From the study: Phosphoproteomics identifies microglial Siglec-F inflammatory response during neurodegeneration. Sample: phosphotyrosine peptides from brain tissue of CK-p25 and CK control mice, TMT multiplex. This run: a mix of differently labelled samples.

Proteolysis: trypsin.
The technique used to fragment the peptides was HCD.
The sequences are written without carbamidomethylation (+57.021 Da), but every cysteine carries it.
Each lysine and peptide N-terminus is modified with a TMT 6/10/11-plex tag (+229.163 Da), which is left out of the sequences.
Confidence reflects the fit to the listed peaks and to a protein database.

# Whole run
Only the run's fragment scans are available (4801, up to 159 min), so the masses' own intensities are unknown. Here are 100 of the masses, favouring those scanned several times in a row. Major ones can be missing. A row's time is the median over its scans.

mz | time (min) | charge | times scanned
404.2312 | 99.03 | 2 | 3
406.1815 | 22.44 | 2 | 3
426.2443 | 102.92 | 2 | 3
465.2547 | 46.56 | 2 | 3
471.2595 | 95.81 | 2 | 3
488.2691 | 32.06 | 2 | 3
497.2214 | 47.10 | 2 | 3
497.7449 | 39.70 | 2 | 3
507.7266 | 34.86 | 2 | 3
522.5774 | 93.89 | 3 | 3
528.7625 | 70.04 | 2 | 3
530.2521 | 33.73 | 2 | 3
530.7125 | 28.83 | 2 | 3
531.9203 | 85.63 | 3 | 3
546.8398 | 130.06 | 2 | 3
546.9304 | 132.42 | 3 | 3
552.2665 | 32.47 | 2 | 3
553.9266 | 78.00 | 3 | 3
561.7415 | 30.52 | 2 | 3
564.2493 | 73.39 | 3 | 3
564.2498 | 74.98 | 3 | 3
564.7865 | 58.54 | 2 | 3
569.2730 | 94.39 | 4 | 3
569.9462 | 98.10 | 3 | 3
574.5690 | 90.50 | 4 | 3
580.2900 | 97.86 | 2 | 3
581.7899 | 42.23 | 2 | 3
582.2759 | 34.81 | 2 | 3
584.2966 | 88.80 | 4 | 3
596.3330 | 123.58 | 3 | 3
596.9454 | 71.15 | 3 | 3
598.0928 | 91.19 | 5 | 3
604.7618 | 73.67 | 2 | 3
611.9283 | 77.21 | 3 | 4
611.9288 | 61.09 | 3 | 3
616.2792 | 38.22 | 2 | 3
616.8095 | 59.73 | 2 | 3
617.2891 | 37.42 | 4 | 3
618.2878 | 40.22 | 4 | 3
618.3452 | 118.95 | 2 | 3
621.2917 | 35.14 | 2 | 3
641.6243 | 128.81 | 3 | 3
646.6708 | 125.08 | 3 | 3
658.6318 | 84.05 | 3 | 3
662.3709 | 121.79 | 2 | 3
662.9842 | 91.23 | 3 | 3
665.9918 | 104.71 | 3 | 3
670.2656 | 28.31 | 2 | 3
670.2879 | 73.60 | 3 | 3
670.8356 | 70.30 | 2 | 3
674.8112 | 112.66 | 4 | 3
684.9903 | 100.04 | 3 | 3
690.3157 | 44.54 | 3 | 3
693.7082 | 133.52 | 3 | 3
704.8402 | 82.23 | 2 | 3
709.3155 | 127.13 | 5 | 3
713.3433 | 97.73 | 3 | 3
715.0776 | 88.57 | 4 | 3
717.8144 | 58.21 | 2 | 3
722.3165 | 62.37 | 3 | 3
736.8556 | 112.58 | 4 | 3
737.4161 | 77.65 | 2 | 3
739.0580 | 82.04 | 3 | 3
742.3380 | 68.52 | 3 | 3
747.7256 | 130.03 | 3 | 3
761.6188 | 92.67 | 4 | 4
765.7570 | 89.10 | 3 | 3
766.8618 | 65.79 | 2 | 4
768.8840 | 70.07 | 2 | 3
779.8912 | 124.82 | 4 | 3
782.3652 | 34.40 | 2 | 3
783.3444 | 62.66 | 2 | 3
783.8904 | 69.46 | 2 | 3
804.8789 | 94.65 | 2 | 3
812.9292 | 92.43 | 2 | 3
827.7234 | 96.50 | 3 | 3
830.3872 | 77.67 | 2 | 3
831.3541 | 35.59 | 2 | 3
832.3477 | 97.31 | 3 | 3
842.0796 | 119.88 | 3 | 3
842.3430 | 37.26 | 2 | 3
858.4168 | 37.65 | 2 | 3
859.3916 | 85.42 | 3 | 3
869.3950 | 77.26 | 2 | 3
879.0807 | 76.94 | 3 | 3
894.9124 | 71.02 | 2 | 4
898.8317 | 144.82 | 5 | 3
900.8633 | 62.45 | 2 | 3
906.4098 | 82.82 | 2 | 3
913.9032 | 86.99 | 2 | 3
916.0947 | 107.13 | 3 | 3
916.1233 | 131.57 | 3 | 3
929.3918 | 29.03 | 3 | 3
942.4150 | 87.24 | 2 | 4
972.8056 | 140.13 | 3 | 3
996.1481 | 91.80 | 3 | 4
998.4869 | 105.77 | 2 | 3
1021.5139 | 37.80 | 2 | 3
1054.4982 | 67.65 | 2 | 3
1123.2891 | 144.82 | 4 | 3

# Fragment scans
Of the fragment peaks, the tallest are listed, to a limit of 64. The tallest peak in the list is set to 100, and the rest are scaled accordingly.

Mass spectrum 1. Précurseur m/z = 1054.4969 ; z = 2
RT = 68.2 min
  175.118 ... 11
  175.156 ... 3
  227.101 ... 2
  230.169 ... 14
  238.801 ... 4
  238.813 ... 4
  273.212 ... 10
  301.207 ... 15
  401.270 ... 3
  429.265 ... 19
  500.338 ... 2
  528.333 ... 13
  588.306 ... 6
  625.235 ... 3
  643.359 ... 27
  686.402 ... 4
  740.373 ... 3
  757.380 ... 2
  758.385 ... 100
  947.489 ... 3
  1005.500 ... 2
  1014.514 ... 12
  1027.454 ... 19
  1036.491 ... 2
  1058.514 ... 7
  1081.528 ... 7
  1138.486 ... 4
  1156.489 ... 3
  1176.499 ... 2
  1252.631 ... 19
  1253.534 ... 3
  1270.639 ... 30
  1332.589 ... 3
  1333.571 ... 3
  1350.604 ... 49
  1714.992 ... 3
Matched peaks:
175.118	y1+
227.101	int. PE
230.169	cleaved tag
273.212	a1+
301.207	b1+
401.270	a2+
429.265	b2+
500.338	a3+
528.333	b3+
588.306	y5+
625.235	int. PVY(ph)AN
643.359	b4+
740.373	b5-H2O+
758.385	b5+
1005.500	prec-H3PO4++
1027.454	y8+
1081.528	b8+
1138.486	y9-H2O+
1156.489	y9+
1332.589	y11-H2O+
1333.571	y11-NH3+
1350.604	y11+
ID: AQVDDPPEPVY(ph)ANVER (0.99)
Source protein: Isoform 2 of Rho GTPase-activating protein 27 (Arhgap27, A2AB59-2)

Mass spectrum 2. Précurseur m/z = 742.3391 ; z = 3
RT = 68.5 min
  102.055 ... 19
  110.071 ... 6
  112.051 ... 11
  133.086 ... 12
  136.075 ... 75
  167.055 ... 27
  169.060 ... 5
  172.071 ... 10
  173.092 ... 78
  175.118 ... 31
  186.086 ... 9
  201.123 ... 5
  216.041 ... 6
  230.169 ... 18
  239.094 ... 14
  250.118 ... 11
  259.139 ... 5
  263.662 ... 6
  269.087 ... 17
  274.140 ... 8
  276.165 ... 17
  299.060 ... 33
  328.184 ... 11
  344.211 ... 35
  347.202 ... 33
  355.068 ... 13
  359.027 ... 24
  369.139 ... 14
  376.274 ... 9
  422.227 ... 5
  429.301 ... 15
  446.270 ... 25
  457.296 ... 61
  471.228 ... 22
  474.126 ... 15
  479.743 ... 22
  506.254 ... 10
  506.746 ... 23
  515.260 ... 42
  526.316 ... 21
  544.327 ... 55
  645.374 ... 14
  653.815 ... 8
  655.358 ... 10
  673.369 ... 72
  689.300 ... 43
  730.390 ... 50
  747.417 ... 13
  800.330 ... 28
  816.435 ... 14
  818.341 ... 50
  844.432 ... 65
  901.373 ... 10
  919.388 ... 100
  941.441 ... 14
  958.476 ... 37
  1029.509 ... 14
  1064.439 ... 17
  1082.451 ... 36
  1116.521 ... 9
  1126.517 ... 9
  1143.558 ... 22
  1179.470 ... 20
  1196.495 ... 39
Matched peaks:
102.055	imm. E
136.075	imm. Y
172.071	int. GN
173.092	int. AT
175.118	y1+
186.086	int. NA
201.123	int. LS
216.041	imm. Y(ph)
230.169	cleaved tag
259.139	y2-NH3+
276.165	y2+
344.211	b1+
347.202	y3+
429.301	a2+
446.270	y4+
457.296	b2+
474.126	int. TEY(ph)
526.316	b3-H2O+
544.327	b3+
645.374	a4+
655.358	b4-H2O+
673.369	b4+
689.300	y5+
730.390	b5+
800.330	y6-H2O+
816.435	a6+
818.341	y6+
844.432	b6+
901.373	y7-H2O+
919.388	y7+
941.441	b7-NH3+
958.476	b7+
1029.509	b8+
1064.439	y8-H2O+
1082.451	y8+
1143.558	b9+
1179.470	y9-NH3+
1196.495	y9+
ID: NLSEGNNANYTEY(ph)VATR (0.99)
Source protein: Cyclin-dependent kinase-like 5 (Cdkl5, Q3UTQ8)

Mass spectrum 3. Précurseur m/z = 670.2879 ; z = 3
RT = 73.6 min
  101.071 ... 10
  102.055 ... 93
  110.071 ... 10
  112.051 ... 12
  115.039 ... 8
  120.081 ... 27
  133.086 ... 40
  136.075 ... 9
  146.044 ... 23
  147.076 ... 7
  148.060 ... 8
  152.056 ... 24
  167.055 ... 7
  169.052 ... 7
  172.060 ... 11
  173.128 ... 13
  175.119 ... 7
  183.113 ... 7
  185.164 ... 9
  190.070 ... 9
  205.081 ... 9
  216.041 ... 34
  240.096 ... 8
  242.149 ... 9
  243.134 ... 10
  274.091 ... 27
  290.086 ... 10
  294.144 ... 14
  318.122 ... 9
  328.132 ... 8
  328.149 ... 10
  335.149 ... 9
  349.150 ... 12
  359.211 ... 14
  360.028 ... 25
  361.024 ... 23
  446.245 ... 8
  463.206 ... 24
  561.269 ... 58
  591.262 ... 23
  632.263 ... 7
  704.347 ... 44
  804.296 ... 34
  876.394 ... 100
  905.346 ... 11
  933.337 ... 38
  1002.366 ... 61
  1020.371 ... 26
Matched peaks:
101.071	imm. Q
102.055	imm. E
136.075	imm. Y
175.119	y1+
216.041	imm. Y(ph)
242.149	int. LQ
318.122	y2-NH3+
335.149	y2+
359.211	b1+
446.245	b2+
463.206	y3+
561.269	b3+
591.262	y4+
704.347	y5+
804.296	b4+
876.394	y7+
905.346	a5+
933.337	b5+
1002.366	b6-H2O+
1020.371	b6+
ID: ESDY(ph)ESIGDLQQCR (0.99)
Source protein: Phosphoprotein associated with glycosphingolipid-enriched microdomains 1 (Pag1, Q3U1F9)

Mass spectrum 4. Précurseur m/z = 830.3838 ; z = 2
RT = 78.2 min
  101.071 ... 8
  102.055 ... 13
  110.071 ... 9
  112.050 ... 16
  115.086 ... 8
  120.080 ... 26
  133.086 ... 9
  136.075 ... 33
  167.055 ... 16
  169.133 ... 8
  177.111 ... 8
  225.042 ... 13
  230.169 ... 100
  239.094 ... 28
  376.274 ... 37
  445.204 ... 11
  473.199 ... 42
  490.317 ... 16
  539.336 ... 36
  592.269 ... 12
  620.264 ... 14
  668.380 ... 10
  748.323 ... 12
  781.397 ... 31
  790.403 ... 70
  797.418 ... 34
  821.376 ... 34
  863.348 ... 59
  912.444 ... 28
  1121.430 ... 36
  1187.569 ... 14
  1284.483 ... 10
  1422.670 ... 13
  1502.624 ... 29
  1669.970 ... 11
Matched peaks:
101.071	imm. Q
102.055	imm. E
120.080	imm. F
136.075	imm. Y
230.169	cleaved tag
376.274	y1+
445.204	a1+
473.199	b1+
539.336	y2+
592.269	a2+
620.264	b2+
668.380	y3+
748.323	b3+
781.397	prec-H3PO4++
797.418	y4+
821.376	prec-H2O++
863.348	b4+
912.444	y5+
1121.430	b6+
1187.569	y7+
1284.483	b7+
ID: Y(ph)FQDEEYK (0.99)
Source protein: Synaptic vesicle glycoprotein 2B (Sv2b, Q8BG39)

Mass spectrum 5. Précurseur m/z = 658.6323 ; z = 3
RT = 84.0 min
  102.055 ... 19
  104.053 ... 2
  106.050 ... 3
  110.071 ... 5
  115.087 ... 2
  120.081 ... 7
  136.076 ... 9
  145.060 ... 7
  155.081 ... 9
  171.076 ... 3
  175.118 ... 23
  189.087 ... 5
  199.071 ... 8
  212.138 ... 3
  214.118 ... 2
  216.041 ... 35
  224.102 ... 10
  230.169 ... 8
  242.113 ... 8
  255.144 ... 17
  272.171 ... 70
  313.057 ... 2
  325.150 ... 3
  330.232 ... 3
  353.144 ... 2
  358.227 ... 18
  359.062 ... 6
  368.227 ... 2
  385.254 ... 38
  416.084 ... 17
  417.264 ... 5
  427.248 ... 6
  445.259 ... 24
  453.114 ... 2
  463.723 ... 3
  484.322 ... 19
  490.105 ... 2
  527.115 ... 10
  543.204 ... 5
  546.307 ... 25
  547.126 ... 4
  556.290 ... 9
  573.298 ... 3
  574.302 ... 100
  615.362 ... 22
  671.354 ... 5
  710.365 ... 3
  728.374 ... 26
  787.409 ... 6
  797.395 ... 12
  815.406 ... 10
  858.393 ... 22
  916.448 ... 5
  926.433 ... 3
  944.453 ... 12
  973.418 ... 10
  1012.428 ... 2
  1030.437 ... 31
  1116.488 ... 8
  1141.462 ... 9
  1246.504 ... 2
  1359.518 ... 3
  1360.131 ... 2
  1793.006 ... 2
Matched peaks:
102.055	imm. E
104.053	imm. M
136.076	imm. Y
145.060	int. GS
155.081	int. PG
175.118	y1+
216.041	imm. Y(ph)
224.102	int. PGS-H2O
230.169	cleaved tag
242.113	int. PGS
255.144	y2-NH3+
272.171	y2+
330.232	a1+
358.227	b1+
359.062	int. DY(ph)
368.227	y3-NH3+
385.254	y3+
416.084	int. GDY(ph)
417.264	a2+
427.248	b2-H2O+
445.259	b2+
484.322	y4+
490.105	int. DY(ph)M
543.204	int. PGSEGD
546.307	a3+
547.126	int. GDY(ph)M
556.290	b3-H2O+
574.302	b3+
615.362	y5+
671.354	b4+
710.365	b5-H2O+
728.374	b5+
787.409	a6+
797.395	b6-H2O+
815.406	b6+
858.393	y6+
916.448	a7+
926.433	b7-H2O+
944.453	b7+
973.418	y7+
1012.428	y8-H2O+
1030.437	y8+
1116.488	b9+
1141.462	y9-H2O+
1246.504	y10+
1359.518	b10+
ID: QSEPGSEGDY(ph)MVLPR (0.99)
Source protein: Adhesion G protein-coupled receptor B2 (Adgrb2, Q8CGM1)

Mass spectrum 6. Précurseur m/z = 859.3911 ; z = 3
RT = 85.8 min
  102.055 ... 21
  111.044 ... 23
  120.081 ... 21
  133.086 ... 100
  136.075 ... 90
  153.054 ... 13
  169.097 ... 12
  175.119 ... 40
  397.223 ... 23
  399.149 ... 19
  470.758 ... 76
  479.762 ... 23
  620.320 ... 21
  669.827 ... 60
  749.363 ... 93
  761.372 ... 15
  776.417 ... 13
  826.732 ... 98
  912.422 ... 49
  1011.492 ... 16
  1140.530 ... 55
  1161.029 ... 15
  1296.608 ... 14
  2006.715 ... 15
Matched peaks:
102.055	imm. E
120.081	imm. F
136.075	imm. Y
169.097	int. PA
175.119	y1+
397.223	y7-H3PO4++
399.149	int. PGED
470.758	y8-H3PO4++
620.320	b3+
669.827	y12-H3PO4++
749.363	b4+
826.732	prec-H3PO4+++
912.422	b5+
1011.492	b6+
1140.530	b7+
ID: DFQEYVEPGEDFPAS(ph)PQRR (0.90)
Source protein: Cytoplasmic dynein 1 light intermediate chain 1 (Dync1li1, Q8R1Q8)

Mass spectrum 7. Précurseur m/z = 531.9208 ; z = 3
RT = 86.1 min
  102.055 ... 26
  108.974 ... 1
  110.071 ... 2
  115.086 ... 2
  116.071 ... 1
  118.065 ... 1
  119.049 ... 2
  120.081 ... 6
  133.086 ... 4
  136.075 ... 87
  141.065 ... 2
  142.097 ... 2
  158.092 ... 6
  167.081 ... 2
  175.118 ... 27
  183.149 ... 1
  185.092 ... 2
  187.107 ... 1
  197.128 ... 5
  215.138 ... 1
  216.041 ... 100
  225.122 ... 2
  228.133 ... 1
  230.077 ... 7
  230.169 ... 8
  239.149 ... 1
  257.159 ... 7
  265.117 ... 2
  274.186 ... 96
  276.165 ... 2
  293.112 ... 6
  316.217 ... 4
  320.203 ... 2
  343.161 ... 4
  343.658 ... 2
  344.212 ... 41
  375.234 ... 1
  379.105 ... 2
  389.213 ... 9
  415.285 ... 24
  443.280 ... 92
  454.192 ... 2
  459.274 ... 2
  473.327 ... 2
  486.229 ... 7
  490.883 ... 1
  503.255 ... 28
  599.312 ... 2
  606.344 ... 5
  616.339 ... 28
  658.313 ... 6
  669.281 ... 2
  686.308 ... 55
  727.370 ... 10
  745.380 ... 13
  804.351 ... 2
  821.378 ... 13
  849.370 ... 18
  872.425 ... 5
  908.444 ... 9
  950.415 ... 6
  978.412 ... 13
Matched peaks:
102.055	imm. E
136.075	imm. Y
158.092	y1-NH3+
175.118	y1+
216.041	imm. Y(ph)
228.133	int. LN
230.077	int. ND
230.169	cleaved tag
257.159	y2-NH3+
265.117	int. YE-CO
274.186	y2+
293.112	int. YE
316.217	a1+
343.161	int. LND
344.212	b1+
389.213	y3+
415.285	a2+
443.280	b2+
486.229	y4-NH3+
503.255	y4+
599.312	y5-NH3+
616.339	y5+
658.313	a3+
669.281	b3-NH3+
686.308	b3+
727.370	y6-H2O+
745.380	y6+
821.378	a4+
849.370	b4+
908.444	y7+
950.415	a5+
978.412	b5+
ID: NVY(ph)YELNDVR (0.99)
Source protein: Sickle tail protein (Skt, A2AQ25)

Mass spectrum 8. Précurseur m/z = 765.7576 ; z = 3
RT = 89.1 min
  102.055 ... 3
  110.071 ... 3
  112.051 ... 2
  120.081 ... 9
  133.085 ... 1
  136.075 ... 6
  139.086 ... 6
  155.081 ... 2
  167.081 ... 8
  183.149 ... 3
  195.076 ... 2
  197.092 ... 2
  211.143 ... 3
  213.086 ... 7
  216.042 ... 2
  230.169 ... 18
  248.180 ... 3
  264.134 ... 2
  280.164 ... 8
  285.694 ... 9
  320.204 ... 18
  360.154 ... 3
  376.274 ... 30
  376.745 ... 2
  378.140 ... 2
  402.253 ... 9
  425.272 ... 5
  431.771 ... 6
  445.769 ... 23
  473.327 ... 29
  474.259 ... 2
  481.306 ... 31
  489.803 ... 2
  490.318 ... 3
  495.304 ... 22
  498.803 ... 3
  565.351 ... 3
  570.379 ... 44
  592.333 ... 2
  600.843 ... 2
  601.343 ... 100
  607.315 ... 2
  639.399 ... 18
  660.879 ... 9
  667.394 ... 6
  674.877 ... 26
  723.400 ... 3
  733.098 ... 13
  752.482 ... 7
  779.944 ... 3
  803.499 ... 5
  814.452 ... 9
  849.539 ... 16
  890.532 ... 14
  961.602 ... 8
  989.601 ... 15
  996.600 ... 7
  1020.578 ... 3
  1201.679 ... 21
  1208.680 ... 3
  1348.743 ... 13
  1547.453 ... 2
Matched peaks:
102.055	imm. E
120.081	imm. F
183.149	int. PL-CO
211.143	int. PL
213.086	int. PD
230.169	cleaved tag
285.694	y3++
320.204	y4-H3PO4++
360.154	int. PDF
376.274	y1+
376.745	y5-H3PO4++
378.140	int. PLS(ph)
402.253	b3++
425.272	y6-H3PO4++
445.769	b4++
473.327	y2+
474.259	y6++
495.304	b5++
498.803	y7-H3PO4++
570.379	y3+
592.333	b7-H2O++
601.343	b7++
639.399	y4-H3PO4+
674.877	b8++
723.400	b9++
733.098	prec-H3PO4+++
752.482	y5-H3PO4+
779.944	b10++
803.499	b3+
814.452	b11-H3PO4++
849.539	y6-H3PO4+
890.532	b4+
961.602	a5+
989.601	b5+
996.600	y7-H3PO4+
1201.679	b7+
1208.680	y9-H3PO4+
1348.743	b8+
ID: SKESVPDFPLS(ph)PPK (0.99)
Source protein: Stathmin (Stmn1, P54227)

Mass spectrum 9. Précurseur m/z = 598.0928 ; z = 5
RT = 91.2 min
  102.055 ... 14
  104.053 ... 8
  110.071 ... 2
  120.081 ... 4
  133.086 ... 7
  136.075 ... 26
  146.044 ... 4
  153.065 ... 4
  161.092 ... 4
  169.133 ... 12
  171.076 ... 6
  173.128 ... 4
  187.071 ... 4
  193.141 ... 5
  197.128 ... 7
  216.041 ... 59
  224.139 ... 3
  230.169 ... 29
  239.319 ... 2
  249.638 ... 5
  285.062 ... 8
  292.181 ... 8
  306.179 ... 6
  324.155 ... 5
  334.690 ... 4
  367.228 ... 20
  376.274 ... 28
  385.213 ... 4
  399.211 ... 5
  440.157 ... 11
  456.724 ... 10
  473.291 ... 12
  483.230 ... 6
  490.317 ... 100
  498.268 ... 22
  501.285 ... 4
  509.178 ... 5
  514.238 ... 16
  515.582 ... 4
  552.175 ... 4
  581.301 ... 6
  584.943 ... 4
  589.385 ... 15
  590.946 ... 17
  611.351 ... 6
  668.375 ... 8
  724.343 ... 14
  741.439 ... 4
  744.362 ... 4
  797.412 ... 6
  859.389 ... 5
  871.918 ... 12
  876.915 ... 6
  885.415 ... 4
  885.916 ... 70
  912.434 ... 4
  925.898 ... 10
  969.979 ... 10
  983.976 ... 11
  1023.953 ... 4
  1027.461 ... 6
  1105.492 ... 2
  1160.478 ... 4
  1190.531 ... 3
Matched peaks:
102.055	imm. E
104.053	imm. M
110.071	imm. H
136.075	imm. Y
169.133	int. PV-CO
187.071	int. GE
197.128	int. PV
216.041	imm. Y(ph)
230.169	cleaved tag
249.638	b2++
306.179	b3++
324.155	int. PPE
334.690	b4++
367.228	b1+
376.274	y1+
399.211	b5++
440.157	int. PVY(ph)
456.724	b6++
473.291	y2-NH3+
483.230	b10+++
490.317	y2+
498.268	b2+
514.238	b7++
515.582	b11+++
589.385	y3+
590.946	b13+++
611.351	b3+
668.375	b4+
724.343	b10++
797.412	b5+
876.915	b13-H2O++
885.916	b13++
912.434	b6+
983.976	b15++
1027.461	b7+
1105.492	b16++
1190.531	b8+
ID: HMLGEDDYTRPPEPVY(ph)STVNK (0.95)
Source protein: Disks large homolog 2 (Dlg2, Q91XM9)

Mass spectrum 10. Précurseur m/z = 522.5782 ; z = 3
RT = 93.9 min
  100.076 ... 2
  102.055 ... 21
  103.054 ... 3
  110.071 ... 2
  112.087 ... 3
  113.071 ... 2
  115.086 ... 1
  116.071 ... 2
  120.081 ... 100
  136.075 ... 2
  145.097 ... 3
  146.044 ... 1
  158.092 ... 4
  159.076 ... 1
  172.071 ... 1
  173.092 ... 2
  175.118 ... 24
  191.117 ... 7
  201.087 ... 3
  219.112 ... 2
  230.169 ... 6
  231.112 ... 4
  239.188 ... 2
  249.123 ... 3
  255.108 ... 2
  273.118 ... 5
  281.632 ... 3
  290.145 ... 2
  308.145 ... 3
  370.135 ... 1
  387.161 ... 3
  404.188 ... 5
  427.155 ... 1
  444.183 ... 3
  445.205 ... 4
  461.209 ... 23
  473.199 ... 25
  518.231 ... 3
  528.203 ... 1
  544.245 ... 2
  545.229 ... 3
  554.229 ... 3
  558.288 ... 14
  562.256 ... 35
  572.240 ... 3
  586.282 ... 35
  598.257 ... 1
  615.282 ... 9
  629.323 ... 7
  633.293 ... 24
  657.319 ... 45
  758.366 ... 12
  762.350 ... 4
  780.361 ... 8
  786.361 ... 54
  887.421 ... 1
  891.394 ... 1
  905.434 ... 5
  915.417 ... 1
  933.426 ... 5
Matched peaks:
102.055	imm. E
112.087	imm. R-NH3
120.081	imm. F
136.075	imm. Y
145.097	int. AT-CO
158.092	y1-NH3+
159.076	int. TG
172.071	int. GN
173.092	int. AT
175.118	y1+
191.117	int. FA-CO
201.087	int. AE
219.112	int. FA
230.169	cleaved tag
273.118	y2-NH3+
281.632	y5++
290.145	y2+
308.145	y6-H2O++
387.161	y3-NH3+
404.188	y3+
444.183	y4-NH3+
445.205	a1+
461.209	y4+
473.199	b1+
544.245	y5-H2O+
545.229	y5-NH3+
558.288	a2+
562.256	y5+
586.282	b2+
615.282	y6-H2O+
629.323	a3+
633.293	y6+
657.319	b3+
758.366	a4+
762.350	y7-H2O+
780.361	y7+
786.361	b4+
891.394	y8-H2O+
905.434	a5+
915.417	b5-H2O+
933.426	b5+
ID: Y(ph)LAEFATGNDR (0.99)
Source protein: 14-3-3 protein epsilon (Ywhae, P62259)

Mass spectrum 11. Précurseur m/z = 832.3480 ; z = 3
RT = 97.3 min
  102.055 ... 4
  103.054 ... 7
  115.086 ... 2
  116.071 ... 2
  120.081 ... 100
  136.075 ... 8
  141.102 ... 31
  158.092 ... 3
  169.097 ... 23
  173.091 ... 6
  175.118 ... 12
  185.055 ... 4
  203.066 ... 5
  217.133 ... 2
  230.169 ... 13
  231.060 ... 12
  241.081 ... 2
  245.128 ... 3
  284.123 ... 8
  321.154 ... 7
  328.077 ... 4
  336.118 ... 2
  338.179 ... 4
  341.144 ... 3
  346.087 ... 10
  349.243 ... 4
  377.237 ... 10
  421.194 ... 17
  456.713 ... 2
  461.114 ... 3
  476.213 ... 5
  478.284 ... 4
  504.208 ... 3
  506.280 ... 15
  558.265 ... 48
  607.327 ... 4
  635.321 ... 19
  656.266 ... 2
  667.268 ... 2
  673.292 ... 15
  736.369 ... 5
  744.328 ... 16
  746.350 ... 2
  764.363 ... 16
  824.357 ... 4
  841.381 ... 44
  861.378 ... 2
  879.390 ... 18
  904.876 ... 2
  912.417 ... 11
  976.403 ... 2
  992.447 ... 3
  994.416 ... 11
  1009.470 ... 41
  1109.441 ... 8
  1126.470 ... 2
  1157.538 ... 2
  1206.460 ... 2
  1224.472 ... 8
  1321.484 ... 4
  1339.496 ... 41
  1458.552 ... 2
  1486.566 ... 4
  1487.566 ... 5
Matched peaks:
102.055	imm. E
120.081	imm. F
136.075	imm. Y
141.102	int. PA-CO
158.092	y1-NH3+
169.097	int. PA
175.118	y1+
203.066	int. DD-CO
217.133	int. FP-CO
230.169	cleaved tag
231.060	int. DD
245.128	int. FP
284.123	int. PAD
321.154	y2-NH3+
336.118	int. DGY
338.179	y2+
341.144	int. PADG
346.087	int. DDD
349.243	a1+
377.237	b1+
421.194	y7++
456.713	y8++
461.114	int. DDDD
478.284	a2+
504.208	int. PADGY
506.280	b2+
558.265	y4+
607.327	a3+
635.321	b3+
656.266	y5-NH3+
667.268	int. PADGYY
673.292	y5+
736.369	a4+
744.328	y6+
746.350	b4-H2O+
764.363	b4+
824.357	y7-NH3+
841.381	y7+
861.378	b5-H2O+
879.390	b5+
912.417	y8+
976.403	b6-H2O+
992.447	y9-NH3+
994.416	b6+
1009.470	y9+
1109.441	b7+
1206.460	b8-H2O+
1224.472	b8+
1321.484	b9-H2O+
1339.496	b9+
1486.566	b10+
1487.566	b10+ 13C
ID: FEEEDDDDDFPAPADGYYR (0.99)
Source protein: Synaptic vesicle glycoprotein 2A (Sv2a, Q9JIS5)

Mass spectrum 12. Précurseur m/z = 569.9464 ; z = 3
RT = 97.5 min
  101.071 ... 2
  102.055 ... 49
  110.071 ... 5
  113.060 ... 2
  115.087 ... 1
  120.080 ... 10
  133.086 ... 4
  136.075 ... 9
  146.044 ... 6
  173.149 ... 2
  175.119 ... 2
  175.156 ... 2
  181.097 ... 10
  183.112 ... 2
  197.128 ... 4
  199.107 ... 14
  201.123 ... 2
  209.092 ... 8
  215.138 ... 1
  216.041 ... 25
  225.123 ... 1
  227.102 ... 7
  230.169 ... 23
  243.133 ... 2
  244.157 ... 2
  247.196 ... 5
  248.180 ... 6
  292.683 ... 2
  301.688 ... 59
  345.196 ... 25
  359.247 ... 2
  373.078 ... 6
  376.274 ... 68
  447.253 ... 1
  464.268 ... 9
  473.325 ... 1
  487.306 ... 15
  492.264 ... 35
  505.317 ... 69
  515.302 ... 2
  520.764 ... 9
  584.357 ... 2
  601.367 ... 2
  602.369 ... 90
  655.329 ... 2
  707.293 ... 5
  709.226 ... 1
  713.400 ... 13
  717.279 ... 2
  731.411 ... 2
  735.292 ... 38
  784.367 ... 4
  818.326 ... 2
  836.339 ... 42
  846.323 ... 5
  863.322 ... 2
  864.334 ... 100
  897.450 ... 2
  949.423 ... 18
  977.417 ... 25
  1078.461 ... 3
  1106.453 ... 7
Matched peaks:
102.055	imm. E
120.080	imm. F
136.075	imm. Y
199.107	int. EP-CO
209.092	int. EP-H2O
215.138	int. EL-CO
216.041	imm. Y(ph)
225.123	int. EL-H2O
227.102	int. EP
230.169	cleaved tag
243.133	int. EL
244.157	y2-H2O++
292.683	y3-H2O++
301.688	y3++
345.196	b1+
359.247	y1-NH3+
373.078	int. Y(ph)E
376.274	y1+
464.268	a2+
487.306	y2-H2O+
492.264	b2+
505.317	y2+
584.357	y3-H2O+
602.369	y3+
707.293	a3+
713.400	y4-H2O+
717.279	b3-H2O+
731.411	y4+
735.292	b3+
836.339	a4+
846.323	b4-H2O+
864.334	b4+
949.423	a5+
977.417	b5+
1078.461	a6+
1106.453	b6+
ID: DFY(ph)ELEPEK (0.99)
Source protein: Glycogen phosphorylase, brain form (Pygb, Q8CI94)

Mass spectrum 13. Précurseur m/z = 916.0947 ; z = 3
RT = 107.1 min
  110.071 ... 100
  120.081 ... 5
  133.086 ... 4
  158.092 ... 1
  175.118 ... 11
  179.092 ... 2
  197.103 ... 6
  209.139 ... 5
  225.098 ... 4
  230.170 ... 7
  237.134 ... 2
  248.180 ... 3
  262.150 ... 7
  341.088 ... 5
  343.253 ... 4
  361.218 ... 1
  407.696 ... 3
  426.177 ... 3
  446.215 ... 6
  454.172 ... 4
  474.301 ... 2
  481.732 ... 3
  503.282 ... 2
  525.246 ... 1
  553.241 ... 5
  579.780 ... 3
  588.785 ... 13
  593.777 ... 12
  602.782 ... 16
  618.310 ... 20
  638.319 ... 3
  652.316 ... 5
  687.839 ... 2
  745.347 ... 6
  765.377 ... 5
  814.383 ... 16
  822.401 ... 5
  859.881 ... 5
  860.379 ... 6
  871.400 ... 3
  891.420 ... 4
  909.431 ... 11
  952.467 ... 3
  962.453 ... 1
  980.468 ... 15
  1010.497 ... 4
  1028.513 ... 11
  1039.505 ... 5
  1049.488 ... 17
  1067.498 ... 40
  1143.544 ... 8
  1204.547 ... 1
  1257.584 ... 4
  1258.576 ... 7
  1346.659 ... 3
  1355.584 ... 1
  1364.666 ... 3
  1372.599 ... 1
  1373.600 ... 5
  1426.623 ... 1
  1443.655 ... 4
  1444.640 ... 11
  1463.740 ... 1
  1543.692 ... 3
Matched peaks:
110.071	imm. H
120.081	imm. F
158.092	y1-NH3+
175.118	y1+
197.103	int. SH-CO
209.139	int. HV-CO
225.098	int. SH
230.170	cleaved tag
237.134	int. HV
262.150	y2+
341.088	int. PY(ph)
343.253	b1+
361.218	y3+
407.696	y6++
454.172	int. PY(ph)L
474.301	y4+
503.282	b2+
553.241	int. PY(ph)LV
593.777	b9-H2O++
602.782	b9++
618.310	b3+
652.316	b10++
687.839	b11++
745.347	b12++
765.377	b4+
814.383	y6+
822.401	b5+
859.881	b14++
860.379	b14++ 13C
891.420	b6-H2O+
909.431	b6+
952.467	a7+
962.453	b7-H2O+
980.468	b7+
1010.497	y8-H2O+
1028.513	y8+
1039.505	a8+
1049.488	b8-H2O+
1067.498	b8+
1143.544	y9+
1204.547	b9+
1257.584	y10+
1258.576	y10+ 13C
1355.584	y11-NH3+
1372.599	y11+
1426.623	y12-NH3+
1443.655	y12+
ID: LCDFGSASHVADNDITPY(ph)LVSR (0.99)
Source protein: Serine/threonine-protein kinase PRP4 homolog (Prp4k, Q61136)

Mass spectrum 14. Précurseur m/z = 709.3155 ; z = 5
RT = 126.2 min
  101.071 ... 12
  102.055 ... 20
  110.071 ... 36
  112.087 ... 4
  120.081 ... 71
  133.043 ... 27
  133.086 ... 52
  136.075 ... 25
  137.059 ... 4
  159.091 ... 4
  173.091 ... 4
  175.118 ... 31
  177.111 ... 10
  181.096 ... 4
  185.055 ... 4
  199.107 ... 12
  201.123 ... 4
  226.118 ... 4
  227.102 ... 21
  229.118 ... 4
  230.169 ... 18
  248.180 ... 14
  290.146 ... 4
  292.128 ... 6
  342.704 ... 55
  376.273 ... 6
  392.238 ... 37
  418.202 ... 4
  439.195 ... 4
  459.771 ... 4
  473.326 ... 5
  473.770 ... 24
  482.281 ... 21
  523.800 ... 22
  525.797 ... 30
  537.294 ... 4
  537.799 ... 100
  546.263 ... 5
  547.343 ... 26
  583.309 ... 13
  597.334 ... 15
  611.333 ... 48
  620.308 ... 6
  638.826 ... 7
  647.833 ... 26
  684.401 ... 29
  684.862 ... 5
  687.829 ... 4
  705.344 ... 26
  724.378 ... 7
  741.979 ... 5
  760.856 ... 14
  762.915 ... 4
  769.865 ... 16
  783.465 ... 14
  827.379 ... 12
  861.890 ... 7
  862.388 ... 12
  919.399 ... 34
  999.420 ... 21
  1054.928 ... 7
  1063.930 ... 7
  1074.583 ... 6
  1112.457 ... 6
Matched peaks:
101.071	imm. Q
102.055	imm. E
110.071	imm. H
112.087	imm. R-NH3
120.081	imm. F
133.043	imm. C(cam)
136.075	imm. Y
175.118	y1+
199.107	int. PE-CO
227.102	int. PE
230.169	cleaved tag
290.146	y2+
292.128	int. YQ
342.704	b4++
392.238	b5++
418.202	y3+
439.195	int. YQF
473.770	b6++
525.797	y6++
537.799	b7++
546.263	y4+
547.343	b3+
583.309	y7++
611.333	b8++
638.826	y8-H2O++
647.833	y8++
684.401	b4+
705.344	y9++
724.378	b10++
760.856	y10-H2O++
769.865	y10++
783.465	b5+
827.379	y11++
861.890	y12-H3PO4++
862.388	y12-H3PO4++ 13C
919.399	y13-H3PO4++
1063.930	y15-H3PO4++
1074.583	b7+
1112.457	y16-H3PO4++
ID: FGIHVYQFPECDS(ph)DEDEDFKQQDR (0.99)
Source protein: Septin-5 (Septin5, Q9Z2Q6)

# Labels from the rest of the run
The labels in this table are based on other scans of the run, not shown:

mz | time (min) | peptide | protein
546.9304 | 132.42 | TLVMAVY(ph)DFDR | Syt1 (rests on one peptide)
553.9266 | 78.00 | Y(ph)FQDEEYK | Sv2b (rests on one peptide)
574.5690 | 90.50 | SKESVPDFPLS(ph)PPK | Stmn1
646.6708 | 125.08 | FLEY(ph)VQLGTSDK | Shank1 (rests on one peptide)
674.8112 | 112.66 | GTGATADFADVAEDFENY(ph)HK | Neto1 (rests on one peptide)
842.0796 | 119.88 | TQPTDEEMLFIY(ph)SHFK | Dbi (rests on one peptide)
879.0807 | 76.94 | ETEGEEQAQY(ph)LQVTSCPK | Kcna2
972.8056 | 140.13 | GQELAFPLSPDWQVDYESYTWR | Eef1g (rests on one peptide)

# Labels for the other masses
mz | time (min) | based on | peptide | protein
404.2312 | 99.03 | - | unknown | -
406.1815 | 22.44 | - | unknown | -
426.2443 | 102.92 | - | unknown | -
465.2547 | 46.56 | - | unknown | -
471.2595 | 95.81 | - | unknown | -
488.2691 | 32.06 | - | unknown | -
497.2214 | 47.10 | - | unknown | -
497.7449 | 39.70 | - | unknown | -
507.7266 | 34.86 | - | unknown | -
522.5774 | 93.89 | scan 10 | Y(ph)LAEFATGNDR | Ywhae
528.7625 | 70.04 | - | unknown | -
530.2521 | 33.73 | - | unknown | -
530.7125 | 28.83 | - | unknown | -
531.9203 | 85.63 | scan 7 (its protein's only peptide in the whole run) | NVY(ph)YELNDVR | Skt (rests on one peptide)
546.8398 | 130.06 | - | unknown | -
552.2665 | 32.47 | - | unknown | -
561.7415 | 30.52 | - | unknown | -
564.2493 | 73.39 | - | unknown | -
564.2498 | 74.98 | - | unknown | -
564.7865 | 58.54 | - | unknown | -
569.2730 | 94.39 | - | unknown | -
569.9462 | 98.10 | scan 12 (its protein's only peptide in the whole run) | DFY(ph)ELEPEK | Pygb (rests on one peptide)
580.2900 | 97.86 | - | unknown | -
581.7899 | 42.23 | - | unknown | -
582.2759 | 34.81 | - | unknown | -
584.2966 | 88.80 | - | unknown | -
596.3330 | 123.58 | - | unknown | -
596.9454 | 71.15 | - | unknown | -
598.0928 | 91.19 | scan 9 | HMLGEDDYTRPPEPVY(ph)STVNK | Dlg2
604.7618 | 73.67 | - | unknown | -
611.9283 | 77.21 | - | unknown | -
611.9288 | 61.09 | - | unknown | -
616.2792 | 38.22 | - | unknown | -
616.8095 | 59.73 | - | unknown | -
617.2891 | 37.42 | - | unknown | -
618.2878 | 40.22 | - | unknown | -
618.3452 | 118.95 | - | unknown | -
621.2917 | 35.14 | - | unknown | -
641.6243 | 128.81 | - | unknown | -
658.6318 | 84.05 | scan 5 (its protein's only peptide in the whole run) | QSEPGSEGDY(ph)MVLPR | Adgrb2 (rests on one peptide)
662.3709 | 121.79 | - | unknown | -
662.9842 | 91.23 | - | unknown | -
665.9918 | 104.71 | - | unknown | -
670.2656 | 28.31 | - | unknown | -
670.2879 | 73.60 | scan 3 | ESDY(ph)ESIGDLQQCR | Pag1
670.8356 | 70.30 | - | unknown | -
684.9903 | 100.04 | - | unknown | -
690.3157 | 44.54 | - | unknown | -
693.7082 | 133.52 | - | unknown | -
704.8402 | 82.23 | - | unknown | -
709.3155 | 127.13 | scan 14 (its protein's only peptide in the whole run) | FGIHVYQFPECDS(ph)DEDEDFKQQDR | Septin5 (rests on one peptide)
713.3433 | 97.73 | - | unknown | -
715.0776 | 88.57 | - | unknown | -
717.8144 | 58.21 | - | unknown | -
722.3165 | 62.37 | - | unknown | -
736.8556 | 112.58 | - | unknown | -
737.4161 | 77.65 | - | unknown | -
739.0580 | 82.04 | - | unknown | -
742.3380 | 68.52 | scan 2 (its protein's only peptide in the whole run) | NLSEGNNANYTEY(ph)VATR | Cdkl5 (rests on one peptide)
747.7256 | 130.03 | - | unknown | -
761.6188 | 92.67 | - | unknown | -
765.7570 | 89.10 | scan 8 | SKESVPDFPLS(ph)PPK | Stmn1
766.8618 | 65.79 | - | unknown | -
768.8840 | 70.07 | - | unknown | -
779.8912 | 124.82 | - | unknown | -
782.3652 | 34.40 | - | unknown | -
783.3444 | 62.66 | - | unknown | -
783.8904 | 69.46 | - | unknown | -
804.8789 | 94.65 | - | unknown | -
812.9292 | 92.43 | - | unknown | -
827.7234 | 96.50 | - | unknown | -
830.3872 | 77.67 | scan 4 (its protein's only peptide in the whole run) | Y(ph)FQDEEYK | Sv2b (rests on one peptide)
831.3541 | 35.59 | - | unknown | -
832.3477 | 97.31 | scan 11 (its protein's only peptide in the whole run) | FEEEDDDDDFPAPADGYYR | Sv2a (rests on one peptide)
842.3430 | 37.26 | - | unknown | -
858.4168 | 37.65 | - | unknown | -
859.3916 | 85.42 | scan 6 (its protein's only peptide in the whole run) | DFQEYVEPGEDFPAS(ph)PQRR | Dync1li1 (rests on one peptide)
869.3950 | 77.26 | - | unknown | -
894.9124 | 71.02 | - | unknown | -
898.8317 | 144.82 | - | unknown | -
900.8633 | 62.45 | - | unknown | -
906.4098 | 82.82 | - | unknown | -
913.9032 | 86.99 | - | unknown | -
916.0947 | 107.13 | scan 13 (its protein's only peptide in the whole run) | LCDFGSASHVADNDITPY(ph)LVSR | Prp4k (rests on one peptide)
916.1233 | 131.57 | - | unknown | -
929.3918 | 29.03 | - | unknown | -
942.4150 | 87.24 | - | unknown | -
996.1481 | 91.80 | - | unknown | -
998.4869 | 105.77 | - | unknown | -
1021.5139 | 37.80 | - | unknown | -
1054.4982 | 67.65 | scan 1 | AQVDDPPEPVY(ph)ANVER | Arhgap27
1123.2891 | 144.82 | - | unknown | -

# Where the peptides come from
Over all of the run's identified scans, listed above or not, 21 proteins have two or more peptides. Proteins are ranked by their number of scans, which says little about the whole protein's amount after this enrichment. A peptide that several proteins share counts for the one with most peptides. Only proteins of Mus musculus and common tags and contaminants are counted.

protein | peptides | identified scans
Disks large homolog 2 (Dlg2, Q91XM9) | 3 | 58
Stathmin (Stmn1, P54227) | 2 | 20
14-3-3 protein zeta/delta (Ywhaz, P63101) | 3 | 17
Tyrosine-protein kinase Fyn (Fyn, P39688) | 3 | 17
Potassium voltage-gated channel subfamily A member 2 (Kcna2, P63141) | 2 | 17
Glutamate receptor ionotropic, NMDA 2B (Grin2b, Q01097) | 6 | 15
14-3-3 protein epsilon (Ywhae, P62259) | 3 | 12
Tubulin alpha-1A chain (Tuba1a, P68369) (or a close relative) | 3 | 11
Dihydropyrimidinase-related protein 2 (Dpysl2, O08553) | 2 | 11
Phosphoprotein associated with glycosphingolipid-enriched microdomains 1 (Pag1, Q3U1F9) | 3 | 8
Dual specificity mitogen-activated protein kinase kinase 1 (Map2k1, P31938) | 2 | 7
Isoform 2 of Rho GTPase-activating protein 27 (Arhgap27, A2AB59-2) | 2 | 7
Pyruvate kinase PKM (Pkm, P52480) | 2 | 6
Glutamate receptor ionotropic, NMDA 2A (Grin2a, P35436) | 2 | 5
Dynamin-1 (Dnm1, P39053) | 2 | 3
Neuronal tyrosine-phosphorylated phosphoinositide-3-kinase adapter 2 (Nyap2, Q8BM65) | 2 | 3
Brain-enriched guanylate kinase-associated protein (Begain, Q68EF6) | 2 | 3
Rho GTPase-activating protein 35 (Arhgap35, Q91YM2) | 2 | 3
Sodium/potassium-transporting ATPase subunit alpha-1 (Atp1a1, Q8VDN2) | 2 | 2
Opalin (Opalin, Q7M750) | 2 | 2
Ankyrin repeat and sterile alpha motif domain containing 1B (Anks1b, S4R2H2) | 2 | 2